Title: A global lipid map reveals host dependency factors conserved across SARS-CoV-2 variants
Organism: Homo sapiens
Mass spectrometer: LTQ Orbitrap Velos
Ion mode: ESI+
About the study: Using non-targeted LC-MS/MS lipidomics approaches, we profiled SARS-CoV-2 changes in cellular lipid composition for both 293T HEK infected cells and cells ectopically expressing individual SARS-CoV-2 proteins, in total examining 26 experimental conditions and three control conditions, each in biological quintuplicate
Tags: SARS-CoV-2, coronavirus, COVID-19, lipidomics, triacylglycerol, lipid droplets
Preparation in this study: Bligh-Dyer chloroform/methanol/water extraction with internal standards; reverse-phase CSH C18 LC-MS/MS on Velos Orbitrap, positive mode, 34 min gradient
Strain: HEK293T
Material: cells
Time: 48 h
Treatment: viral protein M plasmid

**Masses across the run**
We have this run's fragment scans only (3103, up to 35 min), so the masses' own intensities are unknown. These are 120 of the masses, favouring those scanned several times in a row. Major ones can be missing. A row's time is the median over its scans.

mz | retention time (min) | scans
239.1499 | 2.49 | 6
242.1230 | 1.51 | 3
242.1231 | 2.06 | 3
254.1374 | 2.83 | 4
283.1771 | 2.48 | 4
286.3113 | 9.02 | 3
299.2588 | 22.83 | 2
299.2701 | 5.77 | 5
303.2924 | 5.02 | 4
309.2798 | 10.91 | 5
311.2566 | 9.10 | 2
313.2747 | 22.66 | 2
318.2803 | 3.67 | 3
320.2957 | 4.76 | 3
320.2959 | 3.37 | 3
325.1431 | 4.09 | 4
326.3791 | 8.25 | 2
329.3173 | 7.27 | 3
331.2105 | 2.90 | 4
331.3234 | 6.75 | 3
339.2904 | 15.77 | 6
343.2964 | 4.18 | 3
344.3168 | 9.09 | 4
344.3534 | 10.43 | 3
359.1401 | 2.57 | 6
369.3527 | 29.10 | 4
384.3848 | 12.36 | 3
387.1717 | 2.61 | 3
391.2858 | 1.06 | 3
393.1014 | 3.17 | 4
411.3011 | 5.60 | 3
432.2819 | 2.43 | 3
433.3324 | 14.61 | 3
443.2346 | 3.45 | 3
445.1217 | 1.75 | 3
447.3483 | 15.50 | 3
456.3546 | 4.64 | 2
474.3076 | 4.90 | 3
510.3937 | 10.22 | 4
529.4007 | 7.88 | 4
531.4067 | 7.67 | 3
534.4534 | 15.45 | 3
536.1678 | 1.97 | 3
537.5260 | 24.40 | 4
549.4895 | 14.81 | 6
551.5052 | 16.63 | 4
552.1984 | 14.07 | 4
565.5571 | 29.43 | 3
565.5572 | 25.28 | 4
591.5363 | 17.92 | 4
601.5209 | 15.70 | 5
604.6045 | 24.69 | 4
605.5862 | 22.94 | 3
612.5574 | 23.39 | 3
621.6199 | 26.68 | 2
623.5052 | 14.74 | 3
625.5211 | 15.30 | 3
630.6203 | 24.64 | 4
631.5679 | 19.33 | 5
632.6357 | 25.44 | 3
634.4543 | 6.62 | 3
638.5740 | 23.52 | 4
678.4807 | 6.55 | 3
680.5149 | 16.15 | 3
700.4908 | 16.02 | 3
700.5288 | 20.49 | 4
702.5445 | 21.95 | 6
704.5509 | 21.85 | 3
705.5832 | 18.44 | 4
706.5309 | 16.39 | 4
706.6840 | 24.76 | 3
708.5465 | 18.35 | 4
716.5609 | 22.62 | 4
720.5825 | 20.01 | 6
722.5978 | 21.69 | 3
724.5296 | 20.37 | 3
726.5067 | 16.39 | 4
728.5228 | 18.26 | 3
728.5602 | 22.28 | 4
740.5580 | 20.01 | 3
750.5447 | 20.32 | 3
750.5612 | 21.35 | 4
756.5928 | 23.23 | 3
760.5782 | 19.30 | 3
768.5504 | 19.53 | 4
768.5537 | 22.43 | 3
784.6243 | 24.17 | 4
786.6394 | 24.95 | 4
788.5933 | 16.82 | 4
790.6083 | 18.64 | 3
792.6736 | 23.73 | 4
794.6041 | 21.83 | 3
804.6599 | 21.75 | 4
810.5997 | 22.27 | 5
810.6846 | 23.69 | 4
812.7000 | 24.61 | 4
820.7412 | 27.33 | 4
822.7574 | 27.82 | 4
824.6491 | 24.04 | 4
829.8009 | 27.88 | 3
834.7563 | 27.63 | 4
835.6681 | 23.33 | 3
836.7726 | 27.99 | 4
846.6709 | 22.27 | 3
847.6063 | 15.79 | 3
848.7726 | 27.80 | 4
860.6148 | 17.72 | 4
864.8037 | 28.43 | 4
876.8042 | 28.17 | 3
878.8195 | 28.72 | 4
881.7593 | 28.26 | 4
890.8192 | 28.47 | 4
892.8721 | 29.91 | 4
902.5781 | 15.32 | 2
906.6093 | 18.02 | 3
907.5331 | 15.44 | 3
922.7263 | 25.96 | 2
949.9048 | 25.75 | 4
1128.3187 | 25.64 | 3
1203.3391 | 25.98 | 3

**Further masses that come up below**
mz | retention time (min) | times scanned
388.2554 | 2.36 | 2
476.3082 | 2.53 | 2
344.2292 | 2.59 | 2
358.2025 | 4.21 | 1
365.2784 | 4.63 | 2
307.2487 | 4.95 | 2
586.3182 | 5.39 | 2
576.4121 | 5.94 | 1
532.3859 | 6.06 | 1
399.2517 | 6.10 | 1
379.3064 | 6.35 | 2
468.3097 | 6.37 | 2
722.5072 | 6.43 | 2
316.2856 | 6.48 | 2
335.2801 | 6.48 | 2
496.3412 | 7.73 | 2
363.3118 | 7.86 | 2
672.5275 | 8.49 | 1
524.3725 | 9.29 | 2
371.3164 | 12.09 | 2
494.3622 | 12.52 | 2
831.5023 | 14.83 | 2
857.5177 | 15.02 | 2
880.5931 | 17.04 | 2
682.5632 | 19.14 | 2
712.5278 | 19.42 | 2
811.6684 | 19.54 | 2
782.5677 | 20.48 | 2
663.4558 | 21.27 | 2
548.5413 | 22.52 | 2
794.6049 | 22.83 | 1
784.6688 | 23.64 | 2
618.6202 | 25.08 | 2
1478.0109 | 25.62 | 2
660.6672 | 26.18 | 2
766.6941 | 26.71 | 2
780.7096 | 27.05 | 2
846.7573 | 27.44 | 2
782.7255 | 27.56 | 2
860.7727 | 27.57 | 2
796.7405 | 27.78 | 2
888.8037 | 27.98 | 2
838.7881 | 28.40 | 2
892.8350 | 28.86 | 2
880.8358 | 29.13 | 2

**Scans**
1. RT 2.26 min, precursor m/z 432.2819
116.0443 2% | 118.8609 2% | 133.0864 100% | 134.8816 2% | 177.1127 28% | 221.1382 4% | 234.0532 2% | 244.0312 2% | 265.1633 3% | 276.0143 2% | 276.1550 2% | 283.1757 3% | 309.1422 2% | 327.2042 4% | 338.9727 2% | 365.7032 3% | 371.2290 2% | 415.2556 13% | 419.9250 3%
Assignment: Best structure, with high confidence: Nonaethylene glycol, OCCOCCOCCOCCOCCOCCOCCOCCOCCO (C18H38O10, [M+NH4]+). Confidence 0.91. Class: Organooxygen compounds.
Candidates for C18H38O10 [M+NH4]+, with the chance of each: Nonaethylene glycol, OCCOCCOCCOCCOCCOCCOCCOCCOCCO, p=91%; not listed, p=9%
Peak formulas, by exact mass: 415.2556 C18H39O10+ (NH3 lost); 221.1382 C10H21O5+ (piece *CCOCCOCCOCCOCCO); 177.1127 C8H17O4+ (piece *CCOCCOCCOCCO); 133.0864 C6H13O3+ (piece *CCOCCOCCO)

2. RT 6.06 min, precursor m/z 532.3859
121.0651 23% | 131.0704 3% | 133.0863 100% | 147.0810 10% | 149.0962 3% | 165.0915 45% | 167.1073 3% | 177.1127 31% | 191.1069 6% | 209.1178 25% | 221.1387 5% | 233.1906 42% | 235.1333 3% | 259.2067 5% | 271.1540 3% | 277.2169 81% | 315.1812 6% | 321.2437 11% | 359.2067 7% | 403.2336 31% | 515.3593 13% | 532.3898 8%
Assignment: Likely CC(C)(C)CC(C)(C)c1ccc(OCCOCCOCCOCCOCCOCCOCCO)cc1 (C28H50O8, [M+NH4]+). Confidence 0.74. Class: Benzene and substituted derivatives.
Candidates for C28H50O8 [M+NH4]+, with the chance of each: CC(C)(C)CC(C)(C)c1ccc(OCCOCCOCCOCCOCCOCCOCCO)cc1, p=74%; not listed, p=26%
Peak formulas, by exact mass: 532.3898 precursor; 515.3593 C28H51O8+ (NH3 lost); 403.2336 C20H35O8+ (piece *c1ccc(OCCOCCOCCOCCOCCOCCOCCO)cc1); 359.2067 C18H31O7+; 315.1812 C16H27O6+; 277.2169 C18H29O2+ (piece *CCOCCOc1ccc(C(C)(C)CC(C)(C)C)cc1); 259.2067 C18H27O+; 233.1906 C16H25O+ (piece *CCOc1ccc(C(C)(C)CC(C)(C)C)cc1); 209.1178 C12H17O3+; 191.1069 C12H15O2+; 165.0915 C10H13O2+; 147.0810 C10H11O+; 121.0651 C8H9O+

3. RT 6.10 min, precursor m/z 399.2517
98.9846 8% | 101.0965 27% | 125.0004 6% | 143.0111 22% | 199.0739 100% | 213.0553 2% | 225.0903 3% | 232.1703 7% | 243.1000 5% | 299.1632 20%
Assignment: [M+H]+ of C18H39O7P. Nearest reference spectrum Tri(butoxyethyl)phosphate, CCCCOCCOP(=O)(OCCOCCCC)OCCOCCCC; the fit is partial, so an isomer is as likely. Belongs to Organic phosphoric acids and derivatives.
Peak formulas, by exact mass: 299.1632 C12H28O6P+; 243.1000 C8H20O6P+; 225.0903 C8H18O5P+; 199.0739 C6H16O5P+; 143.0111 C2H8O5P+; 125.0004 C2H6O4P+; 101.0965 C6H13O+; 98.9846 H4O4P+

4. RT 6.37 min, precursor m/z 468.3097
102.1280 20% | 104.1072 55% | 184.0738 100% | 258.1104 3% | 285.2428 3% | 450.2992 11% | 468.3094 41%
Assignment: lysophosphatidylcholine; LPC 14:0; C22H46NO7P; [M+H]+. Branching and the place of the chain on the backbone are not determined.
Peak formulas, by exact mass: 468.3094 precursor; 450.2992 C22H45NO6P+ (H2O lost); 184.0738 C5H15NO4P+; 104.1072 C5H14NO+; 102.1280 C6H16N+

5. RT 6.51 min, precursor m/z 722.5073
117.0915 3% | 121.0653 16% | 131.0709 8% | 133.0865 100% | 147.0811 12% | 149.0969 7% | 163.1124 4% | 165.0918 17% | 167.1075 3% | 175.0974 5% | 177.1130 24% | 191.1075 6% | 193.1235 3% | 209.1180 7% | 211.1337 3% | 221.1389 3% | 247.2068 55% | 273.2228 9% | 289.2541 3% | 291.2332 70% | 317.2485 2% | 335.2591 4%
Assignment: [M+NH4]+ of C37H68O12; a weak lead is CCCCCCCCCc1ccc(OCCOCCOCCOCCOCCOCCOCCOCCOCCOCCOCCO)cc1 or something close to it. Confidence 0.53. Class: Phenol ethers.
Candidates for C37H68O12 [M+NH4]+, with the chance of each: CCCCCCCCCc1ccc(OCCOCCOCCOCCOCCOCCOCCOCCOCCOCCOCCO)cc1, p=39%; CCCCCCC(C)(C)c1ccc(OCCOCCOCCOCCOCCOCCOCCOCCOCCOCCOCCO)cc1, p=5%; CCC(C)CCC(CC)c1ccc(OCCOCCOCCOCCOCCOCCOCCOCCOCCOCCOCCO)cc1, p=5%; CCCCCC(C)(CC)c1ccc(OCCOCCOCCOCCOCCOCCOCCOCCOCCOCCOCCO)cc1, p=4%; not listed, p=47%
Peak formulas, by exact mass: 291.2332 C19H31O2+; 273.2228 C19H29O+; 247.2068 C17H27O+; 209.1180 C12H17O3+; 191.1075 C12H15O2+; 177.1130 C8H17O4+; 175.0974 C8H15O4+; 165.0918 C10H13O2+; 163.1124 C11H15O+; 149.0969 C10H13O+; 147.0811 C10H11O+; 133.0865 C6H13O3+; 131.0709 C6H11O3+; 121.0653 C8H9O+

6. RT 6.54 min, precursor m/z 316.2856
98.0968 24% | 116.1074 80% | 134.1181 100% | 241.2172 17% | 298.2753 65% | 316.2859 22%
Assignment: Likely N,N-bis(2-hydroxypropyl)dodecanamide, CCCCCCCCCCCC(=O)N(CC(C)O)CC(C)O or a close isomer (C18H37NO3, [M+H]+). Confidence 0.76. Class: Fatty Acyls.
Peak formulas, by exact mass: 316.2859 precursor; 298.2753 C18H36NO2+ (H2O lost); 241.2172 C15H29O2+ (C3H9NO lost); 134.1181 C6H16NO2+; 116.1074 C6H14NO+; 98.0968 C6H12N+

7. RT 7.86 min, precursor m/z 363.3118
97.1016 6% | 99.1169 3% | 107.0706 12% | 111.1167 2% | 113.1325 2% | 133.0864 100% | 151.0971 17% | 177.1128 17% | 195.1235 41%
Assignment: 3,6,9,12-Tetraoxatetracosan-1-ol, C20H42O5, [M+H]+, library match (level 2). SMILES CCCCCCCCCCCCOCCOCCOCCOCCO The spectrum does not place double bonds or branches.
Peak formulas, by exact mass: 195.1235 C8H19O5+; 151.0971 C6H15O4+

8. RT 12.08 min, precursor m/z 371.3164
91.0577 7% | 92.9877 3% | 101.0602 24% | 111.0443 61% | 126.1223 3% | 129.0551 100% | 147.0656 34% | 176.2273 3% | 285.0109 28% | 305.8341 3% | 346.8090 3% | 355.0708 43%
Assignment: Likely Di(2-ethylhexyl) adipate, CCCCC(CC)COC(=O)CCCCC(=O)OCC(CC)CCCC (C22H42O4, [M+H]+). Confidence 0.75. Class: Fatty Acyls.
Candidates for C22H42O4 [M+H]+, with the chance of each: Di(2-ethylhexyl) adipate, CCCCC(CC)COC(=O)CCCCC(=O)OCC(CC)CCCC, p=75%; Dioctyl adipate, CCCCCCCCOC(=O)CCCCC(=O)OCCCCCCCC, p=7%; not listed, p=18%
Peak formulas, by exact mass: 147.0656 C6H11O4+; 129.0551 C6H9O3+; 111.0443 C6H7O2+; 101.0602 C5H9O2+

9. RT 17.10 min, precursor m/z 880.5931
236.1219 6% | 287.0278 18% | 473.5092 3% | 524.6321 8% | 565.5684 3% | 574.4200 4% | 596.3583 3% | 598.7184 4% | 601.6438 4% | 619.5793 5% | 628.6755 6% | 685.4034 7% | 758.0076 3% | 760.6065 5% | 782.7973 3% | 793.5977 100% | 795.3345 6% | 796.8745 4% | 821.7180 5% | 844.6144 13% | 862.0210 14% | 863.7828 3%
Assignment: A weak lead: PI 36:2, C45H83O13P, [M+NH4]+. Confidence 0.58.
Peak formulas, by exact mass: 793.5977 C43H86O10P+ (C2HNO3 lost); 619.5793 C37H80O4P+; 287.0278 C10H9NO9+•

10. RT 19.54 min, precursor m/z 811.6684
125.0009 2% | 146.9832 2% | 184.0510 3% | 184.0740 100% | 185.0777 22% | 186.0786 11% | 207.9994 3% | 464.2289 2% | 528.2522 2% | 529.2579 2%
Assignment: A weak lead: SM 42:3;O2, C47H91N2O6P, [M+H]+. Confidence 0.57.
Peak formulas, by exact mass: 184.0740 C5H15NO4P+

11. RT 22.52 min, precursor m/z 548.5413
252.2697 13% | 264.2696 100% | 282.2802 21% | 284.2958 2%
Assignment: [M+H-H2O]+ of Cer 18:1;O2/18:0, C36H71NO3 (rule-based lipid annotation). Double-bond positions are not determined.
Peak formulas, by exact mass: 282.2802 C18H36NO+; 264.2696 C18H34N+; 252.2697 C17H34N+

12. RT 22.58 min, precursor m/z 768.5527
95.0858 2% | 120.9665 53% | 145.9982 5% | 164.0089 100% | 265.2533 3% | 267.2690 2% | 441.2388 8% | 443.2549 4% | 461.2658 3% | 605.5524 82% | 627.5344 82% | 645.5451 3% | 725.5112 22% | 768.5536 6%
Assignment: [M+Na]+ of PE 36:1, C41H80NO8P. Confidence 0.97.
Peak formulas, by exact mass: 768.5536 precursor; 725.5112 C39H75NaO8P+ (C2H5N lost); 627.5344 C39H72NaO4+; 605.5524 C39H73O4+; 443.2549 C21H41NaO6P+; 441.2388 C21H39NaO6P+; 164.0089 C2H8NNaO4P+; 145.9982 C2H6NNaO3P+

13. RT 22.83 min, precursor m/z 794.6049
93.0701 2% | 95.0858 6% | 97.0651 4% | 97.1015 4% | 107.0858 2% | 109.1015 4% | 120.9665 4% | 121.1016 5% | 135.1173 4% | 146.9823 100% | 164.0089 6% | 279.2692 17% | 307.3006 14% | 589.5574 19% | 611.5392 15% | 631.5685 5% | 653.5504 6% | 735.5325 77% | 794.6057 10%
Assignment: A weak lead: PC O-36:2, C44H86NO7P, [M+Na]+. Confidence 0.64.
Peak formulas, by exact mass: 794.6057 precursor; 735.5325 C41H77NaO7P+ (C3H9N lost); 631.5685 C41H75O4+; 611.5392 C39H72NaO3+; 589.5574 C39H73O3+; 307.3006 C21H39O+; 279.2692 C19H35O+; 164.0089 C2H8NNaO4P+; 146.9823 C2H5NaO4P+; 135.1173 C10H15+; 121.1016 C9H13+; 109.1015 C8H13+; 95.0858 C7H11+

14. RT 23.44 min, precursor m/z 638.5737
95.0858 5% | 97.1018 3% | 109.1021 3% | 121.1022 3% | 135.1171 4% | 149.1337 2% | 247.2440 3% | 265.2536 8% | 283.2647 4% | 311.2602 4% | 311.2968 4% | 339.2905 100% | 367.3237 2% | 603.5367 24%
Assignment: DG 18:1_18:1, C39H72O5, [M+NH4]+; diacylglycerol by its class-specific fragments.
Peak formulas, by exact mass: 603.5367 C39H71O4+ (H2O + NH3 lost); 339.2905 C21H39O3+; 283.2647 C18H35O2+; 265.2536 C18H33O+; 95.0858 C7H11+

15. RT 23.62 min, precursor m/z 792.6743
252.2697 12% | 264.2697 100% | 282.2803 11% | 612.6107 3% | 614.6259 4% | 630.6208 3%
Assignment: Probably HexCer 42:2;O2, C48H91NO8, as [M+H-H2O]+. Confidence 0.82.
Peak formulas, by exact mass: 614.6259 C42H80NO+; 282.2803 C18H36NO+; 264.2697 C18H34N+; 252.2697 C17H34N+

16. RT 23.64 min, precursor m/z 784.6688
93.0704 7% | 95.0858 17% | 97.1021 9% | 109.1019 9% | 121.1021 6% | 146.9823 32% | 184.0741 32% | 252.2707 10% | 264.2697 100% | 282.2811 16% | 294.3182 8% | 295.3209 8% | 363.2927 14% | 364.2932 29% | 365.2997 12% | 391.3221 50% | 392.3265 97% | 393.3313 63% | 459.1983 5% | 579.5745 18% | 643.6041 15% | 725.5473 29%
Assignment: HexCer 18:1;O2/22:0, C46H89NO8, [M+H]+; hexosylceramide by its class-specific fragments.
Peak formulas, by exact mass: 643.6041 C43H79O3+; 579.5745 C38H75O3+; 391.3221 C25H43O3+; 363.2927 C26H37N+•; 282.2811 C18H36NO+; 264.2697 C18H34N+; 121.1021 C9H13+; 109.1019 C8H13+; 97.1021 C7H13+; 95.0858 C7H11+; 93.0704 C7H9+

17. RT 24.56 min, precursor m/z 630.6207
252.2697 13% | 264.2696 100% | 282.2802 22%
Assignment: Lipid: Cer 18:1;O2/24:1 (C42H81NO3, [M+H-H2O]+).
Peak formulas, by exact mass: 282.2802 C18H36NO+; 264.2696 C18H34N+; 252.2697 C17H34N+

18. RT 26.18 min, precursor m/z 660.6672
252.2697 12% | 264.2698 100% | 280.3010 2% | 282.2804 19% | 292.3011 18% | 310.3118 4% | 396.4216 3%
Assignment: Lipid: Cer 18:1;O2/26:0 (C44H87NO3, [M+H-H2O]+).
Peak formulas, by exact mass: 292.3011 C20H38N+; 282.2804 C18H36NO+; 264.2698 C18H34N+; 252.2697 C17H34N+

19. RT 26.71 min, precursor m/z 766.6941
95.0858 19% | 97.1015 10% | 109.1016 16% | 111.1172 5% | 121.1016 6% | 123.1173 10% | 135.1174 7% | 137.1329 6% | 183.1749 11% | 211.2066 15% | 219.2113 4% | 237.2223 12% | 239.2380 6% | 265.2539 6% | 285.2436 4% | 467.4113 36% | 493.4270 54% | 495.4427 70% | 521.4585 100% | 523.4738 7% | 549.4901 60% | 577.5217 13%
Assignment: Lipid: TG 44:1 (C47H88O6, [M+NH4]+).
Peak formulas, by exact mass: 577.5217 C37H69O4+; 549.4901 C35H65O4+; 523.4738 C33H63O4+; 521.4585 C33H61O4+; 495.4427 C31H59O4+; 493.4270 C31H57O4+; 467.4113 C29H55O4+; 265.2539 C18H33O+; 239.2380 C16H31O+; 237.2223 C16H29O+; 211.2066 C14H27O+; 183.1749 C12H23O+; 137.1329 C10H17+; 135.1174 C10H15+; 123.1173 C9H15+; 121.1016 C9H13+; 111.1172 C8H15+; 109.1016 C8H13+; 97.1015 C7H13+; 95.0858 C7H11+

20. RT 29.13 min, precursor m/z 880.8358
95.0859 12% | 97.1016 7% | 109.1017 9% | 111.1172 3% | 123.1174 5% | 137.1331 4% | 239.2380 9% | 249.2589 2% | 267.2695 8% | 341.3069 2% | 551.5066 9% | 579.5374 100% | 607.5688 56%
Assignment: Level 3: TG 52:0 | C55H106O6 | [M+NH4]+.
Peak formulas, by exact mass: 607.5688 C39H75O4+; 579.5374 C37H71O4+; 551.5066 C35H67O4+; 267.2695 C18H35O+; 239.2380 C16H31O+; 123.1174 C9H15+; 109.1017 C8H13+; 97.1016 C7H13+; 95.0859 C7H11+

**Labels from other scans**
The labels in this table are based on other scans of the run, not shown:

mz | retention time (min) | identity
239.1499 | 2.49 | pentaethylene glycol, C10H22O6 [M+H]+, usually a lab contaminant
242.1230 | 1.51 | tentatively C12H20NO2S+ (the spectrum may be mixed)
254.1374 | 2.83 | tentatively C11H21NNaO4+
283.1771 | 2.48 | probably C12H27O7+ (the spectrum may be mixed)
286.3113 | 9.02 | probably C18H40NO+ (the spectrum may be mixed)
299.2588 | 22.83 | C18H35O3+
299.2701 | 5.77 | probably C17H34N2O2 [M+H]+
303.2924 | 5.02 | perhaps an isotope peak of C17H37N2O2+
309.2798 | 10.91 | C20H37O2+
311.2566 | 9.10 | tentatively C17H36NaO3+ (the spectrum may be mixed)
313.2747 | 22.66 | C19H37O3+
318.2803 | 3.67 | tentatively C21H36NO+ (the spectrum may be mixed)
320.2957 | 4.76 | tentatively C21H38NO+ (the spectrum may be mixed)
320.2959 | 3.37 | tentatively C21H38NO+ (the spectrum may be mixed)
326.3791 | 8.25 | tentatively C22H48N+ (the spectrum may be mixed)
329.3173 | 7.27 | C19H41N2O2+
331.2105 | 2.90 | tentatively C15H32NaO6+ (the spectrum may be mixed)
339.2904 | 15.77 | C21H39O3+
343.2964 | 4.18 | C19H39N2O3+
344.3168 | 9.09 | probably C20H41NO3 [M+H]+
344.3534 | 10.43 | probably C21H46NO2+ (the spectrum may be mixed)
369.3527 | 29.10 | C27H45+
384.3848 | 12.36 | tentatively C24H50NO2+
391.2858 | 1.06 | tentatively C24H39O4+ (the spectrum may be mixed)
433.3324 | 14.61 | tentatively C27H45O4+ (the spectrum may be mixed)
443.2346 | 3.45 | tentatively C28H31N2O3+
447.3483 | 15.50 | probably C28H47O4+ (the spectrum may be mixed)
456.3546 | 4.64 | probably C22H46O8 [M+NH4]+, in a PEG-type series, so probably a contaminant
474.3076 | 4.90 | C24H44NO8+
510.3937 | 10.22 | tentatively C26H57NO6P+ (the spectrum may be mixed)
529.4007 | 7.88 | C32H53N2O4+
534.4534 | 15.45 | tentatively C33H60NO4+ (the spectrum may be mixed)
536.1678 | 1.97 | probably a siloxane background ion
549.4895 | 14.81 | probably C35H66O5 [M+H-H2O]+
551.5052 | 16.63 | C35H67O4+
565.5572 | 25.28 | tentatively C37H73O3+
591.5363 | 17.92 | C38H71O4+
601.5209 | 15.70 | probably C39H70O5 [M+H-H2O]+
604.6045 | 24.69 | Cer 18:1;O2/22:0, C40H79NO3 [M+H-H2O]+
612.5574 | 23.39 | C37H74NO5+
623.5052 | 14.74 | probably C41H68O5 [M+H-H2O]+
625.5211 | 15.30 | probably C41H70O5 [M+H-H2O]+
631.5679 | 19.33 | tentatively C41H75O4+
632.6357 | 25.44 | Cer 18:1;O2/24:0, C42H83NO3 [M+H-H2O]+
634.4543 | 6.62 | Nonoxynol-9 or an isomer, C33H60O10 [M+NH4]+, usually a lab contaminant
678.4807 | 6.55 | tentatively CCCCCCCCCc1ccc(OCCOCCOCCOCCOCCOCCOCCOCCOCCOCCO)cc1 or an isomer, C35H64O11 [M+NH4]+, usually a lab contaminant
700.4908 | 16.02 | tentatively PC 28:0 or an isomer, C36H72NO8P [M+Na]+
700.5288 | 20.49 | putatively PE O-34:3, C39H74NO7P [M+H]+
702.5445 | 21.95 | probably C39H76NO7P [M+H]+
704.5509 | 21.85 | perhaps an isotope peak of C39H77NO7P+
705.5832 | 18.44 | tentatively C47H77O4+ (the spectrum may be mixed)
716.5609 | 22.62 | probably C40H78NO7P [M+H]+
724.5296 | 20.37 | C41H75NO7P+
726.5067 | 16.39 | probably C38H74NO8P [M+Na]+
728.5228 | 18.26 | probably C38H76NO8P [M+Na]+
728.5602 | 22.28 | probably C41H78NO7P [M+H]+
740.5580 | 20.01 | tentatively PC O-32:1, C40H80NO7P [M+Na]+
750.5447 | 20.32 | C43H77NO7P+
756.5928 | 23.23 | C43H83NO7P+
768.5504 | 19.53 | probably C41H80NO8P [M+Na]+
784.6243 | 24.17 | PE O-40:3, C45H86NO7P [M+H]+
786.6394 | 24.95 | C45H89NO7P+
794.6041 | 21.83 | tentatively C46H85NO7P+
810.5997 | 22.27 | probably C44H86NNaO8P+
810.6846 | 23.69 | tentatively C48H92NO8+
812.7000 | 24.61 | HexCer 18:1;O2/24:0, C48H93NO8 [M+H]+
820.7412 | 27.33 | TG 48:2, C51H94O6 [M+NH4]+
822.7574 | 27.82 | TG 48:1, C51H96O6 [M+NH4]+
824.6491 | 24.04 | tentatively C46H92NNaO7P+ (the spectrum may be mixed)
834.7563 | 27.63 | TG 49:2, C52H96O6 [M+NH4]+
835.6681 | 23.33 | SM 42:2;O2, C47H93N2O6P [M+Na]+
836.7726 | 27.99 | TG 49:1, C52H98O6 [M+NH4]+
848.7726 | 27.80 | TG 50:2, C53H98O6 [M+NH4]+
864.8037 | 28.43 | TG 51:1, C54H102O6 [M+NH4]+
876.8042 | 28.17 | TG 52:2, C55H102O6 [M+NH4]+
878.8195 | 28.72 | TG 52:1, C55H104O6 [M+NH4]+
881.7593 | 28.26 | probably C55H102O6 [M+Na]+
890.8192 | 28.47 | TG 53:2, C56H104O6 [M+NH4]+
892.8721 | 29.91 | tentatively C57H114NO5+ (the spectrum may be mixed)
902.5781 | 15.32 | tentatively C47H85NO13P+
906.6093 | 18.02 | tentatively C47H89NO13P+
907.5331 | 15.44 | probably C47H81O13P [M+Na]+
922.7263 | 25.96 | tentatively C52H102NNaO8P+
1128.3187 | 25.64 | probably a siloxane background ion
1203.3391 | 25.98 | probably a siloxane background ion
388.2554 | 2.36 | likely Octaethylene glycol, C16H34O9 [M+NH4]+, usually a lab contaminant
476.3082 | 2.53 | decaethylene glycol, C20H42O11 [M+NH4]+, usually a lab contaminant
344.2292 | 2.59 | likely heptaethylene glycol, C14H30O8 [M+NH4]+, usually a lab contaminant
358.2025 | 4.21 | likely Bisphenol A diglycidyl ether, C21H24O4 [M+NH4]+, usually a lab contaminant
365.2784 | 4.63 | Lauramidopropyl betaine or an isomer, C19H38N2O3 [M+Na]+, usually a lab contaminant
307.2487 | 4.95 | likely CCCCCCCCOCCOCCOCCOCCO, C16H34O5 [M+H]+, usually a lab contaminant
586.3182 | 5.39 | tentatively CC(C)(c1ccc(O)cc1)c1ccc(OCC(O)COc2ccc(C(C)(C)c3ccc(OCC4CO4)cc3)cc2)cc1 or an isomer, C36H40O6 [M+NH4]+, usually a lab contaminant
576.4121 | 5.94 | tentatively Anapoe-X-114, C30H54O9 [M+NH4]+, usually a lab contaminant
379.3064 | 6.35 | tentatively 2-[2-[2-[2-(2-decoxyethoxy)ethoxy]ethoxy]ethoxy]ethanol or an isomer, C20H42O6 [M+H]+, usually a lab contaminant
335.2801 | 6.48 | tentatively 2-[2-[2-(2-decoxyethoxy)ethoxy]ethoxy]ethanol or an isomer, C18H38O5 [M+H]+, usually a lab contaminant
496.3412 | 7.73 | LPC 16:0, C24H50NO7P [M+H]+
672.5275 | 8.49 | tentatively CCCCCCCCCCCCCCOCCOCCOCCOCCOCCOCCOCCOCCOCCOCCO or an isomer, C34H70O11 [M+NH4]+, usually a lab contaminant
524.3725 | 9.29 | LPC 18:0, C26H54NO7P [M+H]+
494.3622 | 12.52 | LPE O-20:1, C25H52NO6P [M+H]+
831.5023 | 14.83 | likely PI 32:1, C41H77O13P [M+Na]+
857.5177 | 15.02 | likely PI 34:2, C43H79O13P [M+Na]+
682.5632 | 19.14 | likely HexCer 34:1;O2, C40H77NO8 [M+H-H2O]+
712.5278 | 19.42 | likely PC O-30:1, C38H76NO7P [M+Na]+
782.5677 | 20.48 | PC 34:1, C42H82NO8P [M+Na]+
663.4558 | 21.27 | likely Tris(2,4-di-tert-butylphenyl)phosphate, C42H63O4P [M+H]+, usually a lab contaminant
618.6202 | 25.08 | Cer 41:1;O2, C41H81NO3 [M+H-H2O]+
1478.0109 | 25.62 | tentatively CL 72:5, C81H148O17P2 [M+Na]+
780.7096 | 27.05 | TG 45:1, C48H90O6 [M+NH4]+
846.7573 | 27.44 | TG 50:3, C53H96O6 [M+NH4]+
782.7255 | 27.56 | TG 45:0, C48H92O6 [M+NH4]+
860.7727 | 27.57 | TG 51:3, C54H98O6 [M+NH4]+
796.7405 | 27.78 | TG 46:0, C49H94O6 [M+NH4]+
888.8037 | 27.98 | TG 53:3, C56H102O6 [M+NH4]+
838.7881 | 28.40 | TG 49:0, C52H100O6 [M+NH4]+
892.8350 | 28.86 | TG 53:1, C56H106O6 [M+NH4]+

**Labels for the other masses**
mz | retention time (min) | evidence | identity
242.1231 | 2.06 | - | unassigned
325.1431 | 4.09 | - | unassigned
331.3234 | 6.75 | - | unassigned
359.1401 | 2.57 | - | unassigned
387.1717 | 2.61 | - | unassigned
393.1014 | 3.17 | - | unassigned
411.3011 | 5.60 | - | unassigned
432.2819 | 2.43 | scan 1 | Nonaethylene glycol, C18H38O10 [M+NH4]+, usually a lab contaminant
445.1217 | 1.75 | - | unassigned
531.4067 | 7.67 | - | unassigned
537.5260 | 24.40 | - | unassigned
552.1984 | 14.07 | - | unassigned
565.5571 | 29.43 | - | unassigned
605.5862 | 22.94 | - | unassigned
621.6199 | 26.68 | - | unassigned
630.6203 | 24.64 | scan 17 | Cer 18:1;O2/24:1, C42H81NO3 [M+H-H2O]+
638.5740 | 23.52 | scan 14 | DG 18:1_18:1, C39H72O5 [M+NH4]+
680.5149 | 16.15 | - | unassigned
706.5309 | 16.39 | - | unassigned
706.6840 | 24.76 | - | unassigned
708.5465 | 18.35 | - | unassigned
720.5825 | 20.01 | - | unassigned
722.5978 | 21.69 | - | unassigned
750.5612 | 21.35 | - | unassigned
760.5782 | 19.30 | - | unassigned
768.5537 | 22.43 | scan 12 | PE 36:1, C41H80NO8P [M+Na]+
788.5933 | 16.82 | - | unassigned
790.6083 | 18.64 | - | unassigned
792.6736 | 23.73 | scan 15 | likely HexCer 42:2;O2, C48H91NO8 [M+H-H2O]+
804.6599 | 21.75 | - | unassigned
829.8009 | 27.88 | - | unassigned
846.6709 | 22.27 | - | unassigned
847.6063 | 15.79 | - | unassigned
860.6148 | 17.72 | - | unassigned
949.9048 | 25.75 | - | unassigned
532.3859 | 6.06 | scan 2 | likely CC(C)(C)CC(C)(C)c1ccc(OCCOCCOCCOCCOCCOCCOCCO)cc1, C28H50O8 [M+NH4]+, usually a lab contaminant
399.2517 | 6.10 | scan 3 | tentatively Tri(butoxyethyl)phosphate or an isomer, C18H39O7P [M+H]+, usually a lab contaminant
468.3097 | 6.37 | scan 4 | LPC 14:0, C22H46NO7P [M+H]+
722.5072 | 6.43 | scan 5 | tentatively CCCCCCCCCc1ccc(OCCOCCOCCOCCOCCOCCOCCOCCOCCOCCOCCO)cc1 or an isomer, C37H68O12 [M+NH4]+, usually a lab contaminant
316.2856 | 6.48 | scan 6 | likely N,N-bis(2-hydroxypropyl)dodecanamide or an isomer, C18H37NO3 [M+H]+, usually a lab contaminant
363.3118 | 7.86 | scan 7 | putatively 3,6,9,12-Tetraoxatetracosan-1-ol or an isomer, C20H42O5 [M+H]+, usually a lab contaminant
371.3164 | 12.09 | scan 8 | likely Di(2-ethylhexyl) adipate, C22H42O4 [M+H]+, usually a lab contaminant
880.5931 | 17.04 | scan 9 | tentatively PI 36:2, C45H83O13P [M+NH4]+
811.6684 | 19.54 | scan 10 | tentatively SM 42:3;O2, C47H91N2O6P [M+H]+
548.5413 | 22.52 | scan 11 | Cer 18:1;O2/18:0, C36H71NO3 [M+H-H2O]+
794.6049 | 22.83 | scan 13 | tentatively PC O-36:2, C44H86NO7P [M+Na]+
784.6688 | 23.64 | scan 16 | HexCer 18:1;O2/22:0, C46H89NO8 [M+H]+
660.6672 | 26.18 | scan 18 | Cer 18:1;O2/26:0, C44H87NO3 [M+H-H2O]+
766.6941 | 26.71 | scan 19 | TG 44:1, C47H88O6 [M+NH4]+
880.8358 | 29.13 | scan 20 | TG 52:0, C55H106O6 [M+NH4]+

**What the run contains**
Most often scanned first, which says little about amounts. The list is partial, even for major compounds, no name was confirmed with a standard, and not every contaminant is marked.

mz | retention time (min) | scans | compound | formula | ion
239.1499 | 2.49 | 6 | pentaethylene glycol, usually a lab contaminant | C10H22O6 | [M+H]+
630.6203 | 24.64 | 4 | Cer 18:1;O2/24:1 | C42H81NO3 | [M+H-H2O]+
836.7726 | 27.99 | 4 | TG 49:1 | C52H98O6 | [M+NH4]+
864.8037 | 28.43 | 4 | TG 51:1 | C54H102O6 | [M+NH4]+
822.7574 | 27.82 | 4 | TG 48:1 | C51H96O6 | [M+NH4]+
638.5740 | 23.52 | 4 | DG 18:1_18:1 | C39H72O5 | [M+NH4]+
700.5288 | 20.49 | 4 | putatively PE O-34:3 | C39H74NO7P | [M+H]+
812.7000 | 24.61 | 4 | HexCer 18:1;O2/24:0 | C48H93NO8 | [M+H]+
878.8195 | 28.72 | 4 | TG 52:1 | C55H104O6 | [M+NH4]+
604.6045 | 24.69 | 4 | Cer 18:1;O2/22:0 | C40H79NO3 | [M+H-H2O]+
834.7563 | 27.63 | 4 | TG 49:2 | C52H96O6 | [M+NH4]+
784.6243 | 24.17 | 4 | PE O-40:3 | C45H86NO7P | [M+H]+
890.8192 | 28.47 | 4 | TG 53:2 | C56H104O6 | [M+NH4]+
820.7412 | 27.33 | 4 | TG 48:2 | C51H94O6 | [M+NH4]+
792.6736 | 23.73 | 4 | likely HexCer 42:2;O2 | C48H91NO8 | [M+H-H2O]+
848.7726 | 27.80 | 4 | TG 50:2 | C53H98O6 | [M+NH4]+
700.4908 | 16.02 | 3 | tentatively PC 28:0 or an isomer | C36H72NO8P | [M+Na]+
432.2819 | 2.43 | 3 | Nonaethylene glycol, usually a lab contaminant | C18H38O10 | [M+NH4]+
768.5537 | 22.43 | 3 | PE 36:1 | C41H80NO8P | [M+Na]+
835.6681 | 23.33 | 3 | SM 42:2;O2 | C47H93N2O6P | [M+Na]+
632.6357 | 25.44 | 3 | Cer 18:1;O2/24:0 | C42H83NO3 | [M+H-H2O]+
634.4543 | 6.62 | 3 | Nonoxynol-9 or an isomer, usually a lab contaminant | C33H60O10 | [M+NH4]+
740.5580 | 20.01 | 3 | tentatively PC O-32:1 | C40H80NO7P | [M+Na]+
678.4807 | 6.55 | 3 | tentatively CCCCCCCCCc1ccc(OCCOCCOCCOCCOCCOCCOCCOCCOCCOCCO)cc1 or an isomer, usually a lab contaminant | C35H64O11 | [M+NH4]+
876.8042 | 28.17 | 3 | TG 52:2 | C55H102O6 | [M+NH4]+
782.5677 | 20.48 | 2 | PC 34:1 | C42H82NO8P | [M+Na]+
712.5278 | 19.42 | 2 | likely PC O-30:1 | C38H76NO7P | [M+Na]+
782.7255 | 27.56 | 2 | TG 45:0 | C48H92O6 | [M+NH4]+
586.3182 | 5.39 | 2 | tentatively CC(C)(c1ccc(O)cc1)c1ccc(OCC(O)COc2ccc(C(C)(C)c3ccc(OCC4CO4)cc3)cc2)cc1 or an isomer, usually a lab contaminant | C36H40O6 | [M+NH4]+
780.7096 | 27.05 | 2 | TG 45:1 | C48H90O6 | [M+NH4]+
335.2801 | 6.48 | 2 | tentatively 2-[2-[2-(2-decoxyethoxy)ethoxy]ethoxy]ethanol or an isomer, usually a lab contaminant | C18H38O5 | [M+H]+
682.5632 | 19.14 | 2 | likely HexCer 34:1;O2 | C40H77NO8 | [M+H-H2O]+
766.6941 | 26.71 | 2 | TG 44:1 | C47H88O6 | [M+NH4]+
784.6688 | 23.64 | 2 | HexCer 18:1;O2/22:0 | C46H89NO8 | [M+H]+
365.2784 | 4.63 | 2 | Lauramidopropyl betaine or an isomer, usually a lab contaminant | C19H38N2O3 | [M+Na]+
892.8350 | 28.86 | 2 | TG 53:1 | C56H106O6 | [M+NH4]+
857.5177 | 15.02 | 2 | likely PI 34:2 | C43H79O13P | [M+Na]+
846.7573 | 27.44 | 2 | TG 50:3 | C53H96O6 | [M+NH4]+
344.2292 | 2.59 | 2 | likely heptaethylene glycol, usually a lab contaminant | C14H30O8 | [M+NH4]+
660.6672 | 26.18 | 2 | Cer 18:1;O2/26:0 | C44H87NO3 | [M+H-H2O]+
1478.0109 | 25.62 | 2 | tentatively CL 72:5 | C81H148O17P2 | [M+Na]+
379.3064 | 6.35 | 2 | tentatively 2-[2-[2-[2-(2-decoxyethoxy)ethoxy]ethoxy]ethoxy]ethanol or an isomer, usually a lab contaminant | C20H42O6 | [M+H]+
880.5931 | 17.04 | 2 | tentatively PI 36:2 | C45H83O13P | [M+NH4]+
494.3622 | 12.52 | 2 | LPE O-20:1 | C25H52NO6P | [M+H]+
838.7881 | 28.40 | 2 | TG 49:0 | C52H100O6 | [M+NH4]+
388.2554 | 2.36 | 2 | likely Octaethylene glycol, usually a lab contaminant | C16H34O9 | [M+NH4]+
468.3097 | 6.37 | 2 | LPC 14:0 | C22H46NO7P | [M+H]+
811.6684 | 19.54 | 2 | tentatively SM 42:3;O2 | C47H91N2O6P | [M+H]+
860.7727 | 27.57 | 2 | TG 51:3 | C54H98O6 | [M+NH4]+
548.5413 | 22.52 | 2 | Cer 18:1;O2/18:0 | C36H71NO3 | [M+H-H2O]+
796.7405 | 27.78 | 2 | TG 46:0 | C49H94O6 | [M+NH4]+
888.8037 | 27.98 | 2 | TG 53:3 | C56H102O6 | [M+NH4]+
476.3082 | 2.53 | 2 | decaethylene glycol, usually a lab contaminant | C20H42O11 | [M+NH4]+
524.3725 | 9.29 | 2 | LPC 18:0 | C26H54NO7P | [M+H]+
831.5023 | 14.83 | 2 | likely PI 32:1 | C41H77O13P | [M+Na]+
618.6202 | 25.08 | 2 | Cer 41:1;O2 | C41H81NO3 | [M+H-H2O]+
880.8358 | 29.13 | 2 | TG 52:0 | C55H106O6 | [M+NH4]+
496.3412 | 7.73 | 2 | LPC 16:0 | C24H50NO7P | [M+H]+
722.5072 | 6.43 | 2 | tentatively CCCCCCCCCc1ccc(OCCOCCOCCOCCOCCOCCOCCOCCOCCOCCOCCO)cc1 or an isomer, usually a lab contaminant | C37H68O12 | [M+NH4]+
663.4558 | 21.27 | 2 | likely Tris(2,4-di-tert-butylphenyl)phosphate, usually a lab contaminant | C42H63O4P | [M+H]+
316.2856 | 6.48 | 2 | likely N,N-bis(2-hydroxypropyl)dodecanamide or an isomer, usually a lab contaminant | C18H37NO3 | [M+H]+
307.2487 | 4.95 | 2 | likely CCCCCCCCOCCOCCOCCOCCO, usually a lab contaminant | C16H34O5 | [M+H]+
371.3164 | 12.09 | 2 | likely Di(2-ethylhexyl) adipate, usually a lab contaminant | C22H42O4 | [M+H]+
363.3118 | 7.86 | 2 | putatively 3,6,9,12-Tetraoxatetracosan-1-ol or an isomer, usually a lab contaminant | C20H42O5 | [M+H]+
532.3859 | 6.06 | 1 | likely CC(C)(C)CC(C)(C)c1ccc(OCCOCCOCCOCCOCCOCCOCCO)cc1, usually a lab contaminant | C28H50O8 | [M+NH4]+
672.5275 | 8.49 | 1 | tentatively CCCCCCCCCCCCCCOCCOCCOCCOCCOCCOCCOCCOCCOCCOCCO or an isomer, usually a lab contaminant | C34H70O11 | [M+NH4]+
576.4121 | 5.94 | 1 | tentatively Anapoe-X-114, usually a lab contaminant | C30H54O9 | [M+NH4]+
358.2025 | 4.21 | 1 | likely Bisphenol A diglycidyl ether, usually a lab contaminant | C21H24O4 | [M+NH4]+
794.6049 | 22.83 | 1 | tentatively PC O-36:2 | C44H86NO7P | [M+Na]+
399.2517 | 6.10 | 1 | tentatively Tri(butoxyethyl)phosphate or an isomer, usually a lab contaminant | C18H39O7P | [M+H]+